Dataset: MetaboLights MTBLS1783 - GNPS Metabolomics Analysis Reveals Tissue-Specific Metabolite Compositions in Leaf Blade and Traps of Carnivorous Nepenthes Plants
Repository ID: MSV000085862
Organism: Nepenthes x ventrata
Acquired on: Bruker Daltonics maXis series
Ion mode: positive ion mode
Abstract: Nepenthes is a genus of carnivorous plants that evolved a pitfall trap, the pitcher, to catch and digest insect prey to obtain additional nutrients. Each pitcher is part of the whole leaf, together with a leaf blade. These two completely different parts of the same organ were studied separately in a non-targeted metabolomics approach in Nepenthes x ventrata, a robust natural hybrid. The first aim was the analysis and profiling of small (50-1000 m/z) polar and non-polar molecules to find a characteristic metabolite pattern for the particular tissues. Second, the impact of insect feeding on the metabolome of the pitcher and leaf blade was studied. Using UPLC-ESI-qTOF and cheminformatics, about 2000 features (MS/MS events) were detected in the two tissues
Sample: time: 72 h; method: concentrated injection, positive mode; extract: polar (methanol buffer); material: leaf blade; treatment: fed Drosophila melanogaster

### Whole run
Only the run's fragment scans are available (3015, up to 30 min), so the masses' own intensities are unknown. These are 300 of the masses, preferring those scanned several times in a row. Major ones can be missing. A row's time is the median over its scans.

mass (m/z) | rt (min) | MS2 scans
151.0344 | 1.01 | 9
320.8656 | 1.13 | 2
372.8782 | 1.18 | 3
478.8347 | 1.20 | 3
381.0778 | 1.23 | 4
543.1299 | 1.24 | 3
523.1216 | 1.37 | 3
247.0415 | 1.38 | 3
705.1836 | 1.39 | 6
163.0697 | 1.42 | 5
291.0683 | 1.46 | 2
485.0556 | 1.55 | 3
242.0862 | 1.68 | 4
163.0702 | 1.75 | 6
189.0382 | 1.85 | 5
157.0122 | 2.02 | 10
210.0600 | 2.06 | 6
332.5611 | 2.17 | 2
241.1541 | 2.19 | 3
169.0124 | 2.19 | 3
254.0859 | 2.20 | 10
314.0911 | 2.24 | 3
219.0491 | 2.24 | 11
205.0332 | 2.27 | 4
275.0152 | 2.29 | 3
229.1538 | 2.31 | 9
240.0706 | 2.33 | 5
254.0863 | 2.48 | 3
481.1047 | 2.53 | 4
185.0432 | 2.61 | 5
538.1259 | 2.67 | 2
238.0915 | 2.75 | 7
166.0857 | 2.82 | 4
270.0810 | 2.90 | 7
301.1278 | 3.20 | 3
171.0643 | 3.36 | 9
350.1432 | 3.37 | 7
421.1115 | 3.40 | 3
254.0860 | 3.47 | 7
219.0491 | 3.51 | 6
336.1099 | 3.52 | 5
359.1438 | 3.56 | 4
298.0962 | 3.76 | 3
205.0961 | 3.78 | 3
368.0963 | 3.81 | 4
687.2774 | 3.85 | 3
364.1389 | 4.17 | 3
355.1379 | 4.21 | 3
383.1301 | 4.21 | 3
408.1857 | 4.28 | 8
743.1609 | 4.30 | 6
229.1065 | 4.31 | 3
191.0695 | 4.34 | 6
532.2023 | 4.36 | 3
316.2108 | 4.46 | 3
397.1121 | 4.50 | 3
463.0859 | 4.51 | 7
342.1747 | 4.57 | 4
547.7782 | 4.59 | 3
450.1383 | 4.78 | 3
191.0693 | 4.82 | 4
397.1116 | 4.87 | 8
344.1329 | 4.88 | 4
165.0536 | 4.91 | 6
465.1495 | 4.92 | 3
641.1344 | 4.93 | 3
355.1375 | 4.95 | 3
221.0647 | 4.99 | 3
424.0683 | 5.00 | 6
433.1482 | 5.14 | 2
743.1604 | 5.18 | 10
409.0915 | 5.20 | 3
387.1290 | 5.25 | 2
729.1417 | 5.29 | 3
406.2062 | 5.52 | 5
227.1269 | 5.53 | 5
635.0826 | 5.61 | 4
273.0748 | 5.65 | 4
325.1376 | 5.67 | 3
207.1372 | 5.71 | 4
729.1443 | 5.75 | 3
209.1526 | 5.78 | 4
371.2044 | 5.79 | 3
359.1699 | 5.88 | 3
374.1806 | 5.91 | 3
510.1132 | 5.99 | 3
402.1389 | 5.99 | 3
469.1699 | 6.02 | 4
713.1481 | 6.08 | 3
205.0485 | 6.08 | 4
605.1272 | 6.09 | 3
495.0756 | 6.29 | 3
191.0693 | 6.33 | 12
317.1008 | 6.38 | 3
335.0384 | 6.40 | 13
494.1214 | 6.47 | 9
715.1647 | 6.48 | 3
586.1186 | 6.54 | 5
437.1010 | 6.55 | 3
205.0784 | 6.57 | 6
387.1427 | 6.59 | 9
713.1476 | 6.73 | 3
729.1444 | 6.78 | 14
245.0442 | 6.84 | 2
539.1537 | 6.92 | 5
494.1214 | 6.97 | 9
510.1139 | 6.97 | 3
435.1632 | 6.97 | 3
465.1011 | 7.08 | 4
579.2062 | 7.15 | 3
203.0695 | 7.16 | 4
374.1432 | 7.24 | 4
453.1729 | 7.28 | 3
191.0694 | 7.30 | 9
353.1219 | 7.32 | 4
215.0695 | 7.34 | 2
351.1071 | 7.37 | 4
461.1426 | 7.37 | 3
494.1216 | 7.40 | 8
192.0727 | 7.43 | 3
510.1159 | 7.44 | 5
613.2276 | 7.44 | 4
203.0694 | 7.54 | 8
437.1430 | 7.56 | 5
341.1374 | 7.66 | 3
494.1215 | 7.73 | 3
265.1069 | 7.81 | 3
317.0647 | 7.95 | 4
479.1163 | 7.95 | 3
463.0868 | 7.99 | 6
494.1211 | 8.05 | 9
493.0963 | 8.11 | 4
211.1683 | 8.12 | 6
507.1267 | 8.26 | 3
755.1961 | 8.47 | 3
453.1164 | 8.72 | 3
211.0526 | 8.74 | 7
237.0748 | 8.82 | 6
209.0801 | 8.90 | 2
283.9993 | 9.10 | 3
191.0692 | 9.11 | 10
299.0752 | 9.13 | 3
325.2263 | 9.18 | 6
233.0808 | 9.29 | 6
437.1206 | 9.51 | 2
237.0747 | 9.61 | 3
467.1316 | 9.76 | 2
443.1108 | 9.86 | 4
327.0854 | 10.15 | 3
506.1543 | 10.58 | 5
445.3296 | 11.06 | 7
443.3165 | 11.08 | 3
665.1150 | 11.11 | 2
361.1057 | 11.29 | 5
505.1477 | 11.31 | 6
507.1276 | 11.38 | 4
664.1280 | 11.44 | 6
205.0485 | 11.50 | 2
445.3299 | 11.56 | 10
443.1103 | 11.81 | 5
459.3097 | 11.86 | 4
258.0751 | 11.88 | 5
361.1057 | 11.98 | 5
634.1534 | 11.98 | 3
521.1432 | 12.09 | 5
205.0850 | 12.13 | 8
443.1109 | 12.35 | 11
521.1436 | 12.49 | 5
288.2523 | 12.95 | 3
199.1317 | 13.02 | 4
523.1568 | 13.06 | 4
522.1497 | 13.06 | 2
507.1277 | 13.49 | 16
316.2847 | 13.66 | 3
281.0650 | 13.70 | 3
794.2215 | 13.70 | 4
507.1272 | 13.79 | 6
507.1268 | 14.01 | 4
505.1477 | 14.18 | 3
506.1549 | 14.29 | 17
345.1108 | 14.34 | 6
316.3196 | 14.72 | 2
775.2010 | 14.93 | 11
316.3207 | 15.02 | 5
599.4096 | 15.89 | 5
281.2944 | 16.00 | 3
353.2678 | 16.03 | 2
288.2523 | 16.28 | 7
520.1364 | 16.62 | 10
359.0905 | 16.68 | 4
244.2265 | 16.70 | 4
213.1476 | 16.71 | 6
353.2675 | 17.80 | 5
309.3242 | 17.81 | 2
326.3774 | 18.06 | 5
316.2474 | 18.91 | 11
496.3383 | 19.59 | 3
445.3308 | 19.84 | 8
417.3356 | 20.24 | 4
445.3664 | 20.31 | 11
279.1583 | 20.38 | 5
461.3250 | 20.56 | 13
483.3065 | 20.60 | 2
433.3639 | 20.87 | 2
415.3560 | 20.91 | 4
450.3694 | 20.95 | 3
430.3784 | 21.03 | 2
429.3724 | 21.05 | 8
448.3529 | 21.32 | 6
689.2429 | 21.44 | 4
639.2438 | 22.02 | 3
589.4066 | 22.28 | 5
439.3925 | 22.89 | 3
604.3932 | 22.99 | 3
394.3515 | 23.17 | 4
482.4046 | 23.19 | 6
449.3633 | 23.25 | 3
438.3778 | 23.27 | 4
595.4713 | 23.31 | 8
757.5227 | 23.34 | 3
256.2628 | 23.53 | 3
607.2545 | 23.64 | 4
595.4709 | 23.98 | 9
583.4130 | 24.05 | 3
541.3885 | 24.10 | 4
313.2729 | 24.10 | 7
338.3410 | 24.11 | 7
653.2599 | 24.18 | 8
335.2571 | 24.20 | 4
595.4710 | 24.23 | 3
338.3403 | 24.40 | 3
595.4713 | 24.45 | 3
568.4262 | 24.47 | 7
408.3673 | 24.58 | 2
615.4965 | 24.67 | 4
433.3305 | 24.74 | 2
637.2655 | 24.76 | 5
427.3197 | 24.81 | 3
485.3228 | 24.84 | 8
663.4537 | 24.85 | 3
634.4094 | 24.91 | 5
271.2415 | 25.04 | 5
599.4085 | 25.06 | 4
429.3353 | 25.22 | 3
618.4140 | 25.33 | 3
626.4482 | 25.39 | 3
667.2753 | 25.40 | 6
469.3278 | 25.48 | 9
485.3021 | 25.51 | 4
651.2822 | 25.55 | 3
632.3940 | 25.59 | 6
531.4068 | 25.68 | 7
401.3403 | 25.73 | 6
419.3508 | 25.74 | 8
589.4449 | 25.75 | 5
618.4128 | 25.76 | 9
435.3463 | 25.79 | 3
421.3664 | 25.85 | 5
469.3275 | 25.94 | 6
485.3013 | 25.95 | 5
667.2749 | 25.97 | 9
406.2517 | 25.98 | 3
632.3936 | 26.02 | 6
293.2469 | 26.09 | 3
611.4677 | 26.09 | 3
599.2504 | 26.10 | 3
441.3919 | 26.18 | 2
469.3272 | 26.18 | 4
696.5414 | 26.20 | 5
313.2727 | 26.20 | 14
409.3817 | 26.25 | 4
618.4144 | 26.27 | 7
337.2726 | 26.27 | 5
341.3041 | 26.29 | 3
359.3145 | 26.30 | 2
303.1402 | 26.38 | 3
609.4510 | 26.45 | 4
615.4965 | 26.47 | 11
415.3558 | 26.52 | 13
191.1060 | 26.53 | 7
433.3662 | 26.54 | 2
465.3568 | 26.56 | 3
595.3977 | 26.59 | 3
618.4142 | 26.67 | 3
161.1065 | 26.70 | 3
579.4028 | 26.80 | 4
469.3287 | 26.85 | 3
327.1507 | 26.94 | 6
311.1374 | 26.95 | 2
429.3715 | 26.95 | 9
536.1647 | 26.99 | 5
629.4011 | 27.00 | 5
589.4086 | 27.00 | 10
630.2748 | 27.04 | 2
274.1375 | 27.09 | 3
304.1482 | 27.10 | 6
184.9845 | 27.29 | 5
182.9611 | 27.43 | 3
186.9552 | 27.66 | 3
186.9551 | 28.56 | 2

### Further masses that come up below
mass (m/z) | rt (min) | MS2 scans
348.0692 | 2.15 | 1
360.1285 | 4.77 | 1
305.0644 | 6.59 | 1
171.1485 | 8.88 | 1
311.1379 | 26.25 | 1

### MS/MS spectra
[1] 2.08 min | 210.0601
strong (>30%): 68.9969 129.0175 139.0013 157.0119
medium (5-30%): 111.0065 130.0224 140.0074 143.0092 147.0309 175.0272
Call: [M+NH4]+ of C6H8O7, probably Citric acid, O=C(O)CC(O)(CC(=O)O)C(=O)O. (p = 0.86). Class: Carboxylic acids and derivatives. This scan alone may not settle the call.
Structure candidates for C6H8O7 [M+NH4]+, most likely first:
Citric acid, O=C(O)CC(O)(CC(=O)O)C(=O)O (0.86)
none of these (0.14)

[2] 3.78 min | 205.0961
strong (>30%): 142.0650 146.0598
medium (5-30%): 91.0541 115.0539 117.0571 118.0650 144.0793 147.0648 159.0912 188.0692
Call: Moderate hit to Tryptophan, NC(Cc1c[nH]c2ccccc12)C(=O)O; C11H12N2O2 as [M+H]+. The formula is firmer than the structure.

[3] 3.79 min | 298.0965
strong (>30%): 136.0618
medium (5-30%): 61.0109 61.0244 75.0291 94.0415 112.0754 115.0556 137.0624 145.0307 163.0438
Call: C11H15N5O3S, [M+H]+: 5'-methylthioadenosine or an isomer (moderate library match). CSCC1OC(n2cnc3c(N)ncnc32)C(O)C1O. Belongs to 5-deoxyribonucleosides.

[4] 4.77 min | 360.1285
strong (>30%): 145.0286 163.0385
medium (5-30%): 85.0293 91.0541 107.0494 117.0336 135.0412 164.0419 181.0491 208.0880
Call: [M+NH4]+ of C15H18O9; probably Glucocaffeic acid, O=C(O)C=Cc1ccc(OC2OC(CO)C(O)C(O)C2O)c(O)c1 or a near isomer. (p = 0.86).
Structure candidates for C15H18O9 [M+NH4]+, most likely first:
Glucocaffeic acid, O=C(O)C=Cc1ccc(OC2OC(CO)C(O)C(O)C2O)c(O)c1 (0.21)
Caffeic acid 3-glucoside, O=C(O)C=Cc1ccc(O)c(OC2OC(CO)C(O)C(O)C2O)c1 (0.21)
Caffeic acid hexoside, O=C(C=Cc1ccc(O)c(O)c1)OC1OC(CO)C(O)C(O)C1O (0.11)
none of these (0.47)

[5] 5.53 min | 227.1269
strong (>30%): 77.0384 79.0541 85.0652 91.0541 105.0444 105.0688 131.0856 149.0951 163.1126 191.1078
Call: Fragments: 149.0951 C10H13O+, 131.0856 C10H11+, 85.0652 C5H9O+, 79.0541 C6H7+. Formula C12H18O4, ion [M+H]+. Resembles 12-hydroxyjasmonic acid (O=C(O)CC1CCC(=O)C1CC=CCCO) but not peak for peak; possibly an isomer. Compound class: Lipids and lipid-like molecules > Fatty Acyls.

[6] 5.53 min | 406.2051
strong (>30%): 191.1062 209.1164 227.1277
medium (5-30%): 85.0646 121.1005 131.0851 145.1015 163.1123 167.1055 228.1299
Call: Peaks explained: 227.1277 C12H19O4+, 209.1164 C12H17O3+. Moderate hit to 12:4+3O fatty acyl hexoside, O=C(O)CC1CCC(=O)C1CC=CCCOC1OC(CO)C(O)C(O)C1O; C18H28O9 as [M+NH4]+. The formula is firmer than the structure.

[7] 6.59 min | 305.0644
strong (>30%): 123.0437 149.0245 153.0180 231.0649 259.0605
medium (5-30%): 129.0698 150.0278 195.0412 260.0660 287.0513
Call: [M+H]+ of C15H12O7; best candidate, uncertain: Taxifolin, O=C1c2c(O)cc(O)cc2OC(c2ccc(O)c(O)c2)C1O. (p = 0.57).
Structure candidates for C15H12O7 [M+H]+, most likely first:
Taxifolin, O=C1c2c(O)cc(O)cc2OC(c2ccc(O)c(O)c2)C1O (0.57)
none of these (0.43)

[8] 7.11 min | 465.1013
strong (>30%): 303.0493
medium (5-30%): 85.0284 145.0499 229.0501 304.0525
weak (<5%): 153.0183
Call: Assigned product ions: 303.0493 C15H11O7+, 85.0284 C4H5O2+. Putatively Hyperoside (C21H20O12, [M+H]+): OC1C(Oc2c(-c3ccc(O)c(O)c3)oc3cc(O)cc(O)c3c2=O)OC(CO)C(O)C1O Could also be Isoquercitroside (O=c1c(OC2OC(C(O)CO)C(O)C2O)c(-c2ccc(O)c(O)c2)oc2cc(O)cc(O)c12). Class: Flavonoids.

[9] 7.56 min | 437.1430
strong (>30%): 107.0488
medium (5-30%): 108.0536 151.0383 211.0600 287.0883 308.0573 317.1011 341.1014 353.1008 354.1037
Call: Formula C21H24O10, ion [M+H]+. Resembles Nothofagin (O=C(CCc1ccc(O)cc1)c1c(O)cc(O)c(C2OC(CO)C(O)C(O)C2O)c1O) but not peak for peak; possibly an isomer. Ambiguous: Phloridzin (O=C(CCc1ccc(O)cc1)c1c(O)cc(O)cc1OC1OC(CO)C(O)C(O)C1O) fits too.

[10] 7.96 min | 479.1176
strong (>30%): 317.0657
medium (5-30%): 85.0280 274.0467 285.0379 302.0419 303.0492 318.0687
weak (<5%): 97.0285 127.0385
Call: Neutral formula C22H22O12 ([M+H]+); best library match Isorhamnetin-3-O-glucoside, SMILES COc1cc(-c2oc3cc(O)cc(O)c3c(=O)c2OC2OC(CO)C(O)C(O)C2O)ccc1O. Stereochemistry is not determined.

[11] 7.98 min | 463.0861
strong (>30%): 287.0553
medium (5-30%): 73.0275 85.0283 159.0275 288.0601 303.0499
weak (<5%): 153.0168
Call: Tentative: Kaempferol 3-glucuronide (C21H18O12, [M+H]+), Oc1cc(O)cc2oc(-c3ccc(O)cc3)c(OC3OC(C(=O)O)C(O)C(O)C3O)c(=O)c12, or a close isomer. Alternative with the same formula: Luteolin 7-glucuronide (O=C(O)C1OC(Oc2cc(O)c3c(=O)cc(-c4ccc(O)c(O)c4)oc3c2)C(O)C(O)C1O). Compound class: Phenylpropanoids and polyketides > Flavonoids.

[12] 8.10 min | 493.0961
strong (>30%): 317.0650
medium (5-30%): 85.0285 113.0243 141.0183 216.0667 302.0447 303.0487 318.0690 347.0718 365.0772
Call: [M+H]+ of C22H20O13; probably COc1cc(-c2oc3cc(O)cc(O)c3c(=O)c2OC2OC(C(=O)O)C(O)C(O)C2O)ccc1O or a near isomer. (p = 0.89).
Structure candidates for C22H20O13 [M+H]+, most likely first:
COc1cc(-c2oc3cc(O)cc(O)c3c(=O)c2OC2OC(C(=O)O)C(O)C(O)C2O)ccc1O (0.46)
COc1cc(-c2oc3cc(O)cc(O)c3c(=O)c2OC(=O)C(O)C(O)C(O)C(O)C=O)ccc1O (0.06)
none of these (0.48)

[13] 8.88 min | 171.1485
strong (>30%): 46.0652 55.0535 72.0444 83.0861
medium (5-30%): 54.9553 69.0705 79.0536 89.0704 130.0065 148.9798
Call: Peaks explained: 89.0704 C3H9N2O+, 83.0861 C6H11+, 72.0444 C3H6NO+, 69.0705 C5H9+, 55.0535 C4H7+, 46.0652 C2H8N+. [M+H]+ of C9H18N2O, probably 3-Cyclohexyl-1,1-dimethylurea, CN(C)C(=O)NC1CCCCC1. (p = 0.81).
Structure candidates for C9H18N2O [M+H]+, most likely first:
3-Cyclohexyl-1,1-dimethylurea, CN(C)C(=O)NC1CCCCC1 (0.81)
none of these (0.19)

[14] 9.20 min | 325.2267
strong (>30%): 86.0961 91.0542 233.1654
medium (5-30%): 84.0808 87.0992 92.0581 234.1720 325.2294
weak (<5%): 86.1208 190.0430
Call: Denatonium, CC[N+](CC)(CC(=O)Nc1c(C)cccc1C)Cc1ccccc1 or a close isomer (C21H29N2O, [M]+). (p = 0.92). Class: Carboxylic acids and derivatives.
Structure candidates for C21H29N2O [M]+, most likely first:
Denatonium, CC[N+](CC)(CC(=O)Nc1c(C)cccc1C)Cc1ccccc1 (0.43)
none of these (0.57)

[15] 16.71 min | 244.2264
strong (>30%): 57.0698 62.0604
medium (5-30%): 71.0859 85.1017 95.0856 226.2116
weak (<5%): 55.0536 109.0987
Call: Neutral formula C14H29NO2 ([M+H]+); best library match N-lauroylethanolamine, SMILES CCCCCCCCCCCC(=O)NCCO. Shorthand NAE 12:0. Chain, branch and double-bond positions are not determined. Belongs to Organic nitrogen compounds / Organonitrogen compounds.

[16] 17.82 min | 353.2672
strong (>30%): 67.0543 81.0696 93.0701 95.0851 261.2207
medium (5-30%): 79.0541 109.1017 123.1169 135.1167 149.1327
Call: Assigned ions: 261.2207 C18H29O+, 81.0696 C6H9+. Lipid MG 18:3 (C21H36O4, [M+H]+); chains and positions are not fixed. (p = 0.92)

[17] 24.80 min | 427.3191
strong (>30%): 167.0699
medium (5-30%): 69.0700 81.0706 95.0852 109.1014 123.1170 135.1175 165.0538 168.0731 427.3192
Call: Fragment formulas: 167.0699 C9H11O3+, 165.0538 C9H9O3+, 135.1175 C10H15+, 123.1170 C9H15+, 95.0852 C7H11+, 69.0700 C5H9+. Tentatively CC(C)=CCCC(C)=CCCC(C)=CCCC1(C)CCc2c(C)c(C)c(O)c(O)c2O1 or a related isomer (C28H42O3, [M+H]+). (p = 0.51) Class: Prenol lipids.

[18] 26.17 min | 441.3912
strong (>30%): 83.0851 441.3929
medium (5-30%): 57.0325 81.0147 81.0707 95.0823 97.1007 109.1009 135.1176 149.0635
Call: Tentatively the lipid MG 24:1 (C27H52O4, [M+H]+).

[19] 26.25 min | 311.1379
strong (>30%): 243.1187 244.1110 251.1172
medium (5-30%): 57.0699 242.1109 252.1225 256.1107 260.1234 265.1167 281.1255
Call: Tentatively Orantinib, Cc1[nH]c(C=C2C(O)=Nc3ccccc32)c(C)c1CCC(=O)O or a related isomer (C18H18N2O3, [M+H]+).

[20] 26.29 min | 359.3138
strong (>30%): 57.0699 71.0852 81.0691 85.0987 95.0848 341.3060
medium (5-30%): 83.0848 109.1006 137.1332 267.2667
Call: Fragment formulas: 267.2667 C18H35O+, 109.1006 C8H13+, 95.0848 C7H11+, 81.0691 C6H9+, 71.0852 C5H11+, 57.0699 C4H9+. Tentative: MG 18:0 (C21H42O4, [M+H]+).

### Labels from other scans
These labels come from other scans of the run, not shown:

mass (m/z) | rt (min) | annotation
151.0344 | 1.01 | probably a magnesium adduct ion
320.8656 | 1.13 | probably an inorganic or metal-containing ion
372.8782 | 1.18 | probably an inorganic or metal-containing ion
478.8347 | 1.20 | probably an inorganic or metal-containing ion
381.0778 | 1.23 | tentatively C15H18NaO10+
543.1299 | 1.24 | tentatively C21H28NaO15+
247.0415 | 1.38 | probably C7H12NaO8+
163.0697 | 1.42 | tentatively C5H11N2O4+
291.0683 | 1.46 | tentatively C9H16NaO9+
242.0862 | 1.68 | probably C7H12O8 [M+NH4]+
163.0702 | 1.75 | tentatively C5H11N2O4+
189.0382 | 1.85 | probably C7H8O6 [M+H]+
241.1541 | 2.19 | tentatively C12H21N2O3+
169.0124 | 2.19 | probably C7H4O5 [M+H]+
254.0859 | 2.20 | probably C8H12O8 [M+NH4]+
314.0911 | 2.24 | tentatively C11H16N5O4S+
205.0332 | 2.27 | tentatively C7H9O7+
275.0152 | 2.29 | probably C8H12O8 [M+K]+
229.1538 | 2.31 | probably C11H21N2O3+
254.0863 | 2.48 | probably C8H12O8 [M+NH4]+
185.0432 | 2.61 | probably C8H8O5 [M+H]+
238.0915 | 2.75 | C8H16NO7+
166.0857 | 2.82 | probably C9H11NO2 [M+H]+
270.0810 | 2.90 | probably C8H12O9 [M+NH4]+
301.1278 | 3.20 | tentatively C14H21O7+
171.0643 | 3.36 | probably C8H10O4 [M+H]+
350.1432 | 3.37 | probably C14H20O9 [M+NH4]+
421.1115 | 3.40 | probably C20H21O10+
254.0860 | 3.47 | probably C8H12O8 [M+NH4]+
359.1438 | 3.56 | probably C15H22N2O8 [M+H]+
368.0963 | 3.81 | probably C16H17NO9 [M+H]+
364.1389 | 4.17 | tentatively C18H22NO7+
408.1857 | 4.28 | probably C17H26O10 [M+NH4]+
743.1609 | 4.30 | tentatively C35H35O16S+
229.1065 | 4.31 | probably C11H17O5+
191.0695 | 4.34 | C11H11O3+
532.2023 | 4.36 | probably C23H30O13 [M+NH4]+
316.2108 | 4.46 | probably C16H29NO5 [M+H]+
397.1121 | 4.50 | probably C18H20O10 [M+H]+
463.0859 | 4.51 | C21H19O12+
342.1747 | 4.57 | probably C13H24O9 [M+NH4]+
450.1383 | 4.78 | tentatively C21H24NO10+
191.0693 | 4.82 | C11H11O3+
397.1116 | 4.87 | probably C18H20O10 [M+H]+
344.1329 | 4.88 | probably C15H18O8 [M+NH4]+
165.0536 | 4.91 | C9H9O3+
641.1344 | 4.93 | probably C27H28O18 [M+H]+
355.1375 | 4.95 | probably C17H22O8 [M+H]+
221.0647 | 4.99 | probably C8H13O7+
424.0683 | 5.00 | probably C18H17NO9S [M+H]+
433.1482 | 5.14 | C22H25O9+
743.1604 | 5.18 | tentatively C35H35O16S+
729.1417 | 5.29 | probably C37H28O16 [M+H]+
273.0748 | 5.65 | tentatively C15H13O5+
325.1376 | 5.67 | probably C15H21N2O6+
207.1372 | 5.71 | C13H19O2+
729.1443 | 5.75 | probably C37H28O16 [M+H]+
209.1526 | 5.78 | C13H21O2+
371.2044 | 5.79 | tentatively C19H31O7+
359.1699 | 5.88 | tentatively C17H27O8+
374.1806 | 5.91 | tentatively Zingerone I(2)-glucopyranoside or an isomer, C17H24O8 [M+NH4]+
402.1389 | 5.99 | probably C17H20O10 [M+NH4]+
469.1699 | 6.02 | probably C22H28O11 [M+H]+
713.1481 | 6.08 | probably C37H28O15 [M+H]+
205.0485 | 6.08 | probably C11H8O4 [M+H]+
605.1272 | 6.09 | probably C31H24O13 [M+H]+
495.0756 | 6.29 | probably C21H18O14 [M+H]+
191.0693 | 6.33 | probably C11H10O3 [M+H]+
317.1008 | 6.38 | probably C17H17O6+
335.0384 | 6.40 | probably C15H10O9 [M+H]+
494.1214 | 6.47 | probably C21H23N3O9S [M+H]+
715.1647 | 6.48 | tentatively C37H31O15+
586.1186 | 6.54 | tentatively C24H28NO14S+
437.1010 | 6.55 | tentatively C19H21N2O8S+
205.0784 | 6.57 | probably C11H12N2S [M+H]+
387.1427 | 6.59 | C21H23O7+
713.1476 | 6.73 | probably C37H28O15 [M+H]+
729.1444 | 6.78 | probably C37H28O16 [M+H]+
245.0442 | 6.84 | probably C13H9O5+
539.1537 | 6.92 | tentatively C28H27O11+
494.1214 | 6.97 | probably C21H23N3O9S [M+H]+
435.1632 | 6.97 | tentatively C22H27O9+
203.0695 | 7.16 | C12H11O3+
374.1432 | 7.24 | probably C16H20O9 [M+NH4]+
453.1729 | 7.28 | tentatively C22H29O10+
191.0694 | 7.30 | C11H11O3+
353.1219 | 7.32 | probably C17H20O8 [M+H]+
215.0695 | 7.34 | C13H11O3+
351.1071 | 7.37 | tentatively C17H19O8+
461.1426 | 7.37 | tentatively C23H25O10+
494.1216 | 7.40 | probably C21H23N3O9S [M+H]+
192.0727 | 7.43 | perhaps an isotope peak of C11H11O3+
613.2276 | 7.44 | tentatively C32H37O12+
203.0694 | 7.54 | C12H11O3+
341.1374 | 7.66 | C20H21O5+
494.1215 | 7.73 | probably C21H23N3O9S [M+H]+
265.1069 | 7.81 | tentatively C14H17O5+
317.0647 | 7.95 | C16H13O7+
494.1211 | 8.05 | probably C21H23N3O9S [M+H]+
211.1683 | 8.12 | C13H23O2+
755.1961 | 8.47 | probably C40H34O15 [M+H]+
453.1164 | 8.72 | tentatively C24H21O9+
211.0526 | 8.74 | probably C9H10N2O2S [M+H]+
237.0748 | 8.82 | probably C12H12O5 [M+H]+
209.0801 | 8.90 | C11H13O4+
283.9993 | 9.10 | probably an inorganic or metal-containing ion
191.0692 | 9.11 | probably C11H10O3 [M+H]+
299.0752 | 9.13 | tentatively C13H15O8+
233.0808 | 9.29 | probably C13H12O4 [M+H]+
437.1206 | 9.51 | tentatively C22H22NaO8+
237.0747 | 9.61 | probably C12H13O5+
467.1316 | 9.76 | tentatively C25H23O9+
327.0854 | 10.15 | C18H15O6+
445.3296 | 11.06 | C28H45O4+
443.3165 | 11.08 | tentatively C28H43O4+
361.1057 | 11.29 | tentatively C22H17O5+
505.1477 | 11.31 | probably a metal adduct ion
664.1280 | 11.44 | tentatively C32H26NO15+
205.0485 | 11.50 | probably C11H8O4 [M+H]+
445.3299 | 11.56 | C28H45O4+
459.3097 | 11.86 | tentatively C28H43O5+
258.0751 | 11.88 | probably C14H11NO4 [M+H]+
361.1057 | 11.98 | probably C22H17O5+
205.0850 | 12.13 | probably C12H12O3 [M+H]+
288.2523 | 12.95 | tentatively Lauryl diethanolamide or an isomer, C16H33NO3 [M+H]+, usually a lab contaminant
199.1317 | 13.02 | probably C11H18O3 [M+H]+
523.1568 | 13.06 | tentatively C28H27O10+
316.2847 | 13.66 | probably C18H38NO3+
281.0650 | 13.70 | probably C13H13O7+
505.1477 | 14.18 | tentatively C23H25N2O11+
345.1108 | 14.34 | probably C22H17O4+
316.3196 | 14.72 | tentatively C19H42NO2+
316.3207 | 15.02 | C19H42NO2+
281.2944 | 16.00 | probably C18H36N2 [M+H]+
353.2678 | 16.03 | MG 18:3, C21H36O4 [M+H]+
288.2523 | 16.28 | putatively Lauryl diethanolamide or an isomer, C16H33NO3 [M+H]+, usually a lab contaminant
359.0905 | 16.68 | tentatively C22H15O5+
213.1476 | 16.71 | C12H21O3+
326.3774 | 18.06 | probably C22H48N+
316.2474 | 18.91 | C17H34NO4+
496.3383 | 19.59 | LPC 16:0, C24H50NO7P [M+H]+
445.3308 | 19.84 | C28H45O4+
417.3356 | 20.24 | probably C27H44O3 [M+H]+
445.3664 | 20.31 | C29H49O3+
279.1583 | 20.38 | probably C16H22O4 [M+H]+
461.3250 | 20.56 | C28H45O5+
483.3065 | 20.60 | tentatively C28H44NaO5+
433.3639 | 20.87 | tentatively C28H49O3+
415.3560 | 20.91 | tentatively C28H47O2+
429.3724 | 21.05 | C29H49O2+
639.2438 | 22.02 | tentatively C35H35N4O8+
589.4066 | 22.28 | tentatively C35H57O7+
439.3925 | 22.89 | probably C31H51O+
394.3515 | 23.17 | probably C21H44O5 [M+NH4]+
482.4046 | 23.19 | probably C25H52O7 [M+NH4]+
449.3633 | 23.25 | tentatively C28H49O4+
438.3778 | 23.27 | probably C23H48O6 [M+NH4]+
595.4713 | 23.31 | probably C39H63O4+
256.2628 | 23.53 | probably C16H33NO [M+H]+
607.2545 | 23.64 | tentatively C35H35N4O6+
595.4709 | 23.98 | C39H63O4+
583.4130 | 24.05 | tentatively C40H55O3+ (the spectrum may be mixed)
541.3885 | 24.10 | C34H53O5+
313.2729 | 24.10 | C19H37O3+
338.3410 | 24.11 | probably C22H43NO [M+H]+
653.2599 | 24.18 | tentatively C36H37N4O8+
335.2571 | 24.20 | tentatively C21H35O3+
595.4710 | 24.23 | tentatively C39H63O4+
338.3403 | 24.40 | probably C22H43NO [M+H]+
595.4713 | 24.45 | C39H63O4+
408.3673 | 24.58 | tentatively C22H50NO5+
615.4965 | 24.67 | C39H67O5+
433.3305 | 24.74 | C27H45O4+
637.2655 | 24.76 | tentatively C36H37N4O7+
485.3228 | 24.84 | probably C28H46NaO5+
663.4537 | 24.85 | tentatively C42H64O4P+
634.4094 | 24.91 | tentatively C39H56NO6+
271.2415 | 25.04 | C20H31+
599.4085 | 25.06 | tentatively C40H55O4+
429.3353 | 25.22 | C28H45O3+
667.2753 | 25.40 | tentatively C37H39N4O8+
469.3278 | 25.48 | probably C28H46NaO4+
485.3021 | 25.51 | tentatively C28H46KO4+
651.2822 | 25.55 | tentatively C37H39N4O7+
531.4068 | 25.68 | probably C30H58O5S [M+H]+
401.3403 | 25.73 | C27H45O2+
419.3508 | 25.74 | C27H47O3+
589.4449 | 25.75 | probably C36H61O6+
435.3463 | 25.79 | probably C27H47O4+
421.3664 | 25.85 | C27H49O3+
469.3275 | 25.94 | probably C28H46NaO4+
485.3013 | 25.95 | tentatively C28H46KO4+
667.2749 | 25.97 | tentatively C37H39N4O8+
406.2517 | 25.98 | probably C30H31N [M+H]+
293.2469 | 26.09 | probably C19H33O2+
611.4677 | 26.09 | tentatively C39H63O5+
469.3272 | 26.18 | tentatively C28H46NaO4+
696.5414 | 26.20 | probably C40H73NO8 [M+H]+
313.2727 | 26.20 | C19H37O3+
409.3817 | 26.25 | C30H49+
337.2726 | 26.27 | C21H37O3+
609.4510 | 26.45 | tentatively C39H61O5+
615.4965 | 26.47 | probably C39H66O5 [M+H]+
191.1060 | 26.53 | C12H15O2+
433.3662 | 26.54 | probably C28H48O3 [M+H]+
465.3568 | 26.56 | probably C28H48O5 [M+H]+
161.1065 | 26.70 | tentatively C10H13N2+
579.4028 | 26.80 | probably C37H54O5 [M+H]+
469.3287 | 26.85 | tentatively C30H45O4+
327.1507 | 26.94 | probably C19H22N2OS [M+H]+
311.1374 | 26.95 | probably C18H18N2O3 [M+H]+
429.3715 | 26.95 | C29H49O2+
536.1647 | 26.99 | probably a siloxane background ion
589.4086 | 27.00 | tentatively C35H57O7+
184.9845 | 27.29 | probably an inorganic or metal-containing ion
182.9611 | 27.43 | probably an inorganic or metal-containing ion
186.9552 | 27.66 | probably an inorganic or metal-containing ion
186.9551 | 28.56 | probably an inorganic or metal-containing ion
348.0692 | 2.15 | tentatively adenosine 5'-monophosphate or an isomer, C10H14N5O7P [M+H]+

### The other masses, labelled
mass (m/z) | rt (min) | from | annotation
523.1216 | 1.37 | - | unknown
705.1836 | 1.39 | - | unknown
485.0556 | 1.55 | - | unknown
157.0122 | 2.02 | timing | probably [M+H-2H2O]+ of the molecule that gives 210.0600 (likely Citric acid)
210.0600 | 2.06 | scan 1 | likely Citric acid, C6H8O7 [M+NH4]+
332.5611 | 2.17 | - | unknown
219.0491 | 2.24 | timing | probably [M+H-H2O]+ of the molecule that gives 254.0859 (C8H12O8)
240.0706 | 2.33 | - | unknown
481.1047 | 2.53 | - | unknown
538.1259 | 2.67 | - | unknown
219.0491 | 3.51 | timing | probably [M+H-H2O]+ of the molecule that gives 254.0860 (C8H12O8)
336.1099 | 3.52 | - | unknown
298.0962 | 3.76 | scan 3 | tentatively 5'-methylthioadenosine or an isomer, C11H15N5O3S [M+H]+
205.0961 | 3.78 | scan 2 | tentatively Tryptophan or an isomer, C11H12N2O2 [M+H]+
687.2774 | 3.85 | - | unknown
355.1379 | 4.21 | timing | probably [M+H-2H2O]+ of the molecule that gives 408.1857 (C17H26O10)
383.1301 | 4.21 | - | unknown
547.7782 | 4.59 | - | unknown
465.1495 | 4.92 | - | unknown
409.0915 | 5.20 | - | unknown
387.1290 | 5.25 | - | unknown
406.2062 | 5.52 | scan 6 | tentatively 12:4+3O fatty acyl hexoside or an isomer, C18H28O9 [M+NH4]+
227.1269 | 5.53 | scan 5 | tentatively 12-hydroxyjasmonic acid or an isomer, C12H18O4 [M+H]+
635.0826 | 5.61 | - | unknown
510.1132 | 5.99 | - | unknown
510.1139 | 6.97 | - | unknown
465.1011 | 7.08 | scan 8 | putatively Hyperoside or an isomer, C21H20O12 [M+H]+
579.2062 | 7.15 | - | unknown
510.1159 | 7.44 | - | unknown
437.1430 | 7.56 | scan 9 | tentatively Nothofagin or an isomer, C21H24O10 [M+H]+
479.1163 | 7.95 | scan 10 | putatively Isorhamnetin-3-O-glucoside or an isomer, C22H22O12 [M+H]+
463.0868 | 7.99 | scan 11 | tentatively Kaempferol 3-glucuronide or an isomer, C21H18O12 [M+H]+
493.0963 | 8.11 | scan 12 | likely COc1cc(-c2oc3cc(O)cc(O)c3c(=O)c2OC2OC(C(=O)O)C(O)C(O)C2O)ccc1O or an isomer, C22H20O13 [M+H]+
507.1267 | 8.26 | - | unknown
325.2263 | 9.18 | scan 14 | Denatonium or an isomer, C21H29N2O [M]+, usually a lab contaminant
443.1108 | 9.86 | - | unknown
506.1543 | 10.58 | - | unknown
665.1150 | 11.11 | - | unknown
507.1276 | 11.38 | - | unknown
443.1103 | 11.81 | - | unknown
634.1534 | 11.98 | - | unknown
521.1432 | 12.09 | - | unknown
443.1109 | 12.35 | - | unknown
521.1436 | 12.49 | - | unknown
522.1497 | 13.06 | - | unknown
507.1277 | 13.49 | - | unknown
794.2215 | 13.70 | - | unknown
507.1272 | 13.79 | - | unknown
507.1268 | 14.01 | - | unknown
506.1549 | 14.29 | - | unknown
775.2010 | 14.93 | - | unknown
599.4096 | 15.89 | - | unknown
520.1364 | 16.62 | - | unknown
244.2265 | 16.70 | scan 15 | putatively N-lauroylethanolamine or an isomer, C14H29NO2 [M+H]+
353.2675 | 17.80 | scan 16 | MG 18:3, C21H36O4 [M+H]+
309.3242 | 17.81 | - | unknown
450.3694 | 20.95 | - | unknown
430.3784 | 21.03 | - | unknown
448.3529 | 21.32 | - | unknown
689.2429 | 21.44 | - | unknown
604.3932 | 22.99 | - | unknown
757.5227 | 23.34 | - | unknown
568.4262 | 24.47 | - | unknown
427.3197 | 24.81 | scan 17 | tentatively CC(C)=CCCC(C)=CCCC(C)=CCCC1(C)CCc2c(C)c(C)c(O)c(O)c2O1 or an isomer, C28H42O3 [M+H]+
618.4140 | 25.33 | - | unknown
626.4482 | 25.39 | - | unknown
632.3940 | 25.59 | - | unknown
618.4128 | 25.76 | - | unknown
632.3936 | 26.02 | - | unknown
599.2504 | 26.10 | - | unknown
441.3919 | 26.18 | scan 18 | tentatively MG 24:1, C27H52O4 [M+H]+
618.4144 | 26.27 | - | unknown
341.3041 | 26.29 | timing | probably [M+H-H2O]+ of the molecule that gives 359.3145 (tentatively MG 18:0 or an isomer)
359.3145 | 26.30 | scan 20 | tentatively MG 18:0 or an isomer, C21H42O4 [M+H]+
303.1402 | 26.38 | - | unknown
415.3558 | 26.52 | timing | probably [M+H-H2O]+ of the molecule that gives 433.3662 (C28H48O3)
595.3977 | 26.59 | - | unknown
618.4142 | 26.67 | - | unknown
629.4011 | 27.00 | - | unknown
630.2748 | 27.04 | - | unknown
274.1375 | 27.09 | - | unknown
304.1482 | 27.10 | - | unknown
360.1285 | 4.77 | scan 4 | likely Glucocaffeic acid or an isomer, C15H18O9 [M+NH4]+
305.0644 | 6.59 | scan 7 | tentatively Taxifolin, C15H12O7 [M+H]+
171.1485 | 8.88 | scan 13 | likely 3-Cyclohexyl-1,1-dimethylurea, C9H18N2O [M+H]+
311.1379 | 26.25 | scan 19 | tentatively Orantinib or an isomer, C18H18N2O3 [M+H]+

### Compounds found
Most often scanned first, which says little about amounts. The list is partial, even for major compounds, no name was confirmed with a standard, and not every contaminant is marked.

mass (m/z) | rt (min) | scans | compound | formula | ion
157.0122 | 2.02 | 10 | likely Citric acid | C6H8O7 | probably [M+H-2H2O]+
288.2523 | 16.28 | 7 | putatively Lauryl diethanolamide or an isomer, usually a lab contaminant | C16H33NO3 | [M+H]+
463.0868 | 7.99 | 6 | tentatively Kaempferol 3-glucuronide or an isomer | C21H18O12 | [M+H]+
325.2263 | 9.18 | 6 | Denatonium or an isomer, usually a lab contaminant | C21H29N2O | [M]+
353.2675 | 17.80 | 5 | MG 18:3 | C21H36O4 | [M+H]+
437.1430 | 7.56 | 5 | tentatively Nothofagin or an isomer | C21H24O10 | [M+H]+
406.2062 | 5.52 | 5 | tentatively 12:4+3O fatty acyl hexoside or an isomer | C18H28O9 | [M+NH4]+
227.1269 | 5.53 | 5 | tentatively 12-hydroxyjasmonic acid or an isomer | C12H18O4 | [M+H]+
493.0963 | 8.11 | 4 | likely COc1cc(-c2oc3cc(O)cc(O)c3c(=O)c2OC2OC(C(=O)O)C(O)C(O)C2O)ccc1O or an isomer | C22H20O13 | [M+H]+
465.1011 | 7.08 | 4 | putatively Hyperoside or an isomer | C21H20O12 | [M+H]+
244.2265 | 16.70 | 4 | putatively N-lauroylethanolamine or an isomer | C14H29NO2 | [M+H]+
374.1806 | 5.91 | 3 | tentatively Zingerone I(2)-glucopyranoside or an isomer | C17H24O8 | [M+NH4]+
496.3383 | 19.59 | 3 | LPC 16:0 | C24H50NO7P | [M+H]+
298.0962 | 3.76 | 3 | tentatively 5'-methylthioadenosine or an isomer | C11H15N5O3S | [M+H]+
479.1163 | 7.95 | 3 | putatively Isorhamnetin-3-O-glucoside or an isomer | C22H22O12 | [M+H]+
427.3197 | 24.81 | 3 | tentatively CC(C)=CCCC(C)=CCCC(C)=CCCC1(C)CCc2c(C)c(C)c(O)c(O)c2O1 or an isomer | C28H42O3 | [M+H]+
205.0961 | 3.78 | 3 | tentatively Tryptophan or an isomer | C11H12N2O2 | [M+H]+
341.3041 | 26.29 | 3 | tentatively MG 18:0 or an isomer | C21H42O4 | probably [M+H-H2O]+
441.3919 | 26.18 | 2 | tentatively MG 24:1 | C27H52O4 | [M+H]+
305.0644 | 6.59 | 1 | tentatively Taxifolin | C15H12O7 | [M+H]+
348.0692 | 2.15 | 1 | tentatively adenosine 5'-monophosphate or an isomer | C10H14N5O7P | [M+H]+
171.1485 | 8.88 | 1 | likely 3-Cyclohexyl-1,1-dimethylurea | C9H18N2O | [M+H]+
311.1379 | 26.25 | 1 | tentatively Orantinib or an isomer | C18H18N2O3 | [M+H]+
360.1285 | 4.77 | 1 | likely Glucocaffeic acid or an isomer | C15H18O9 | [M+NH4]+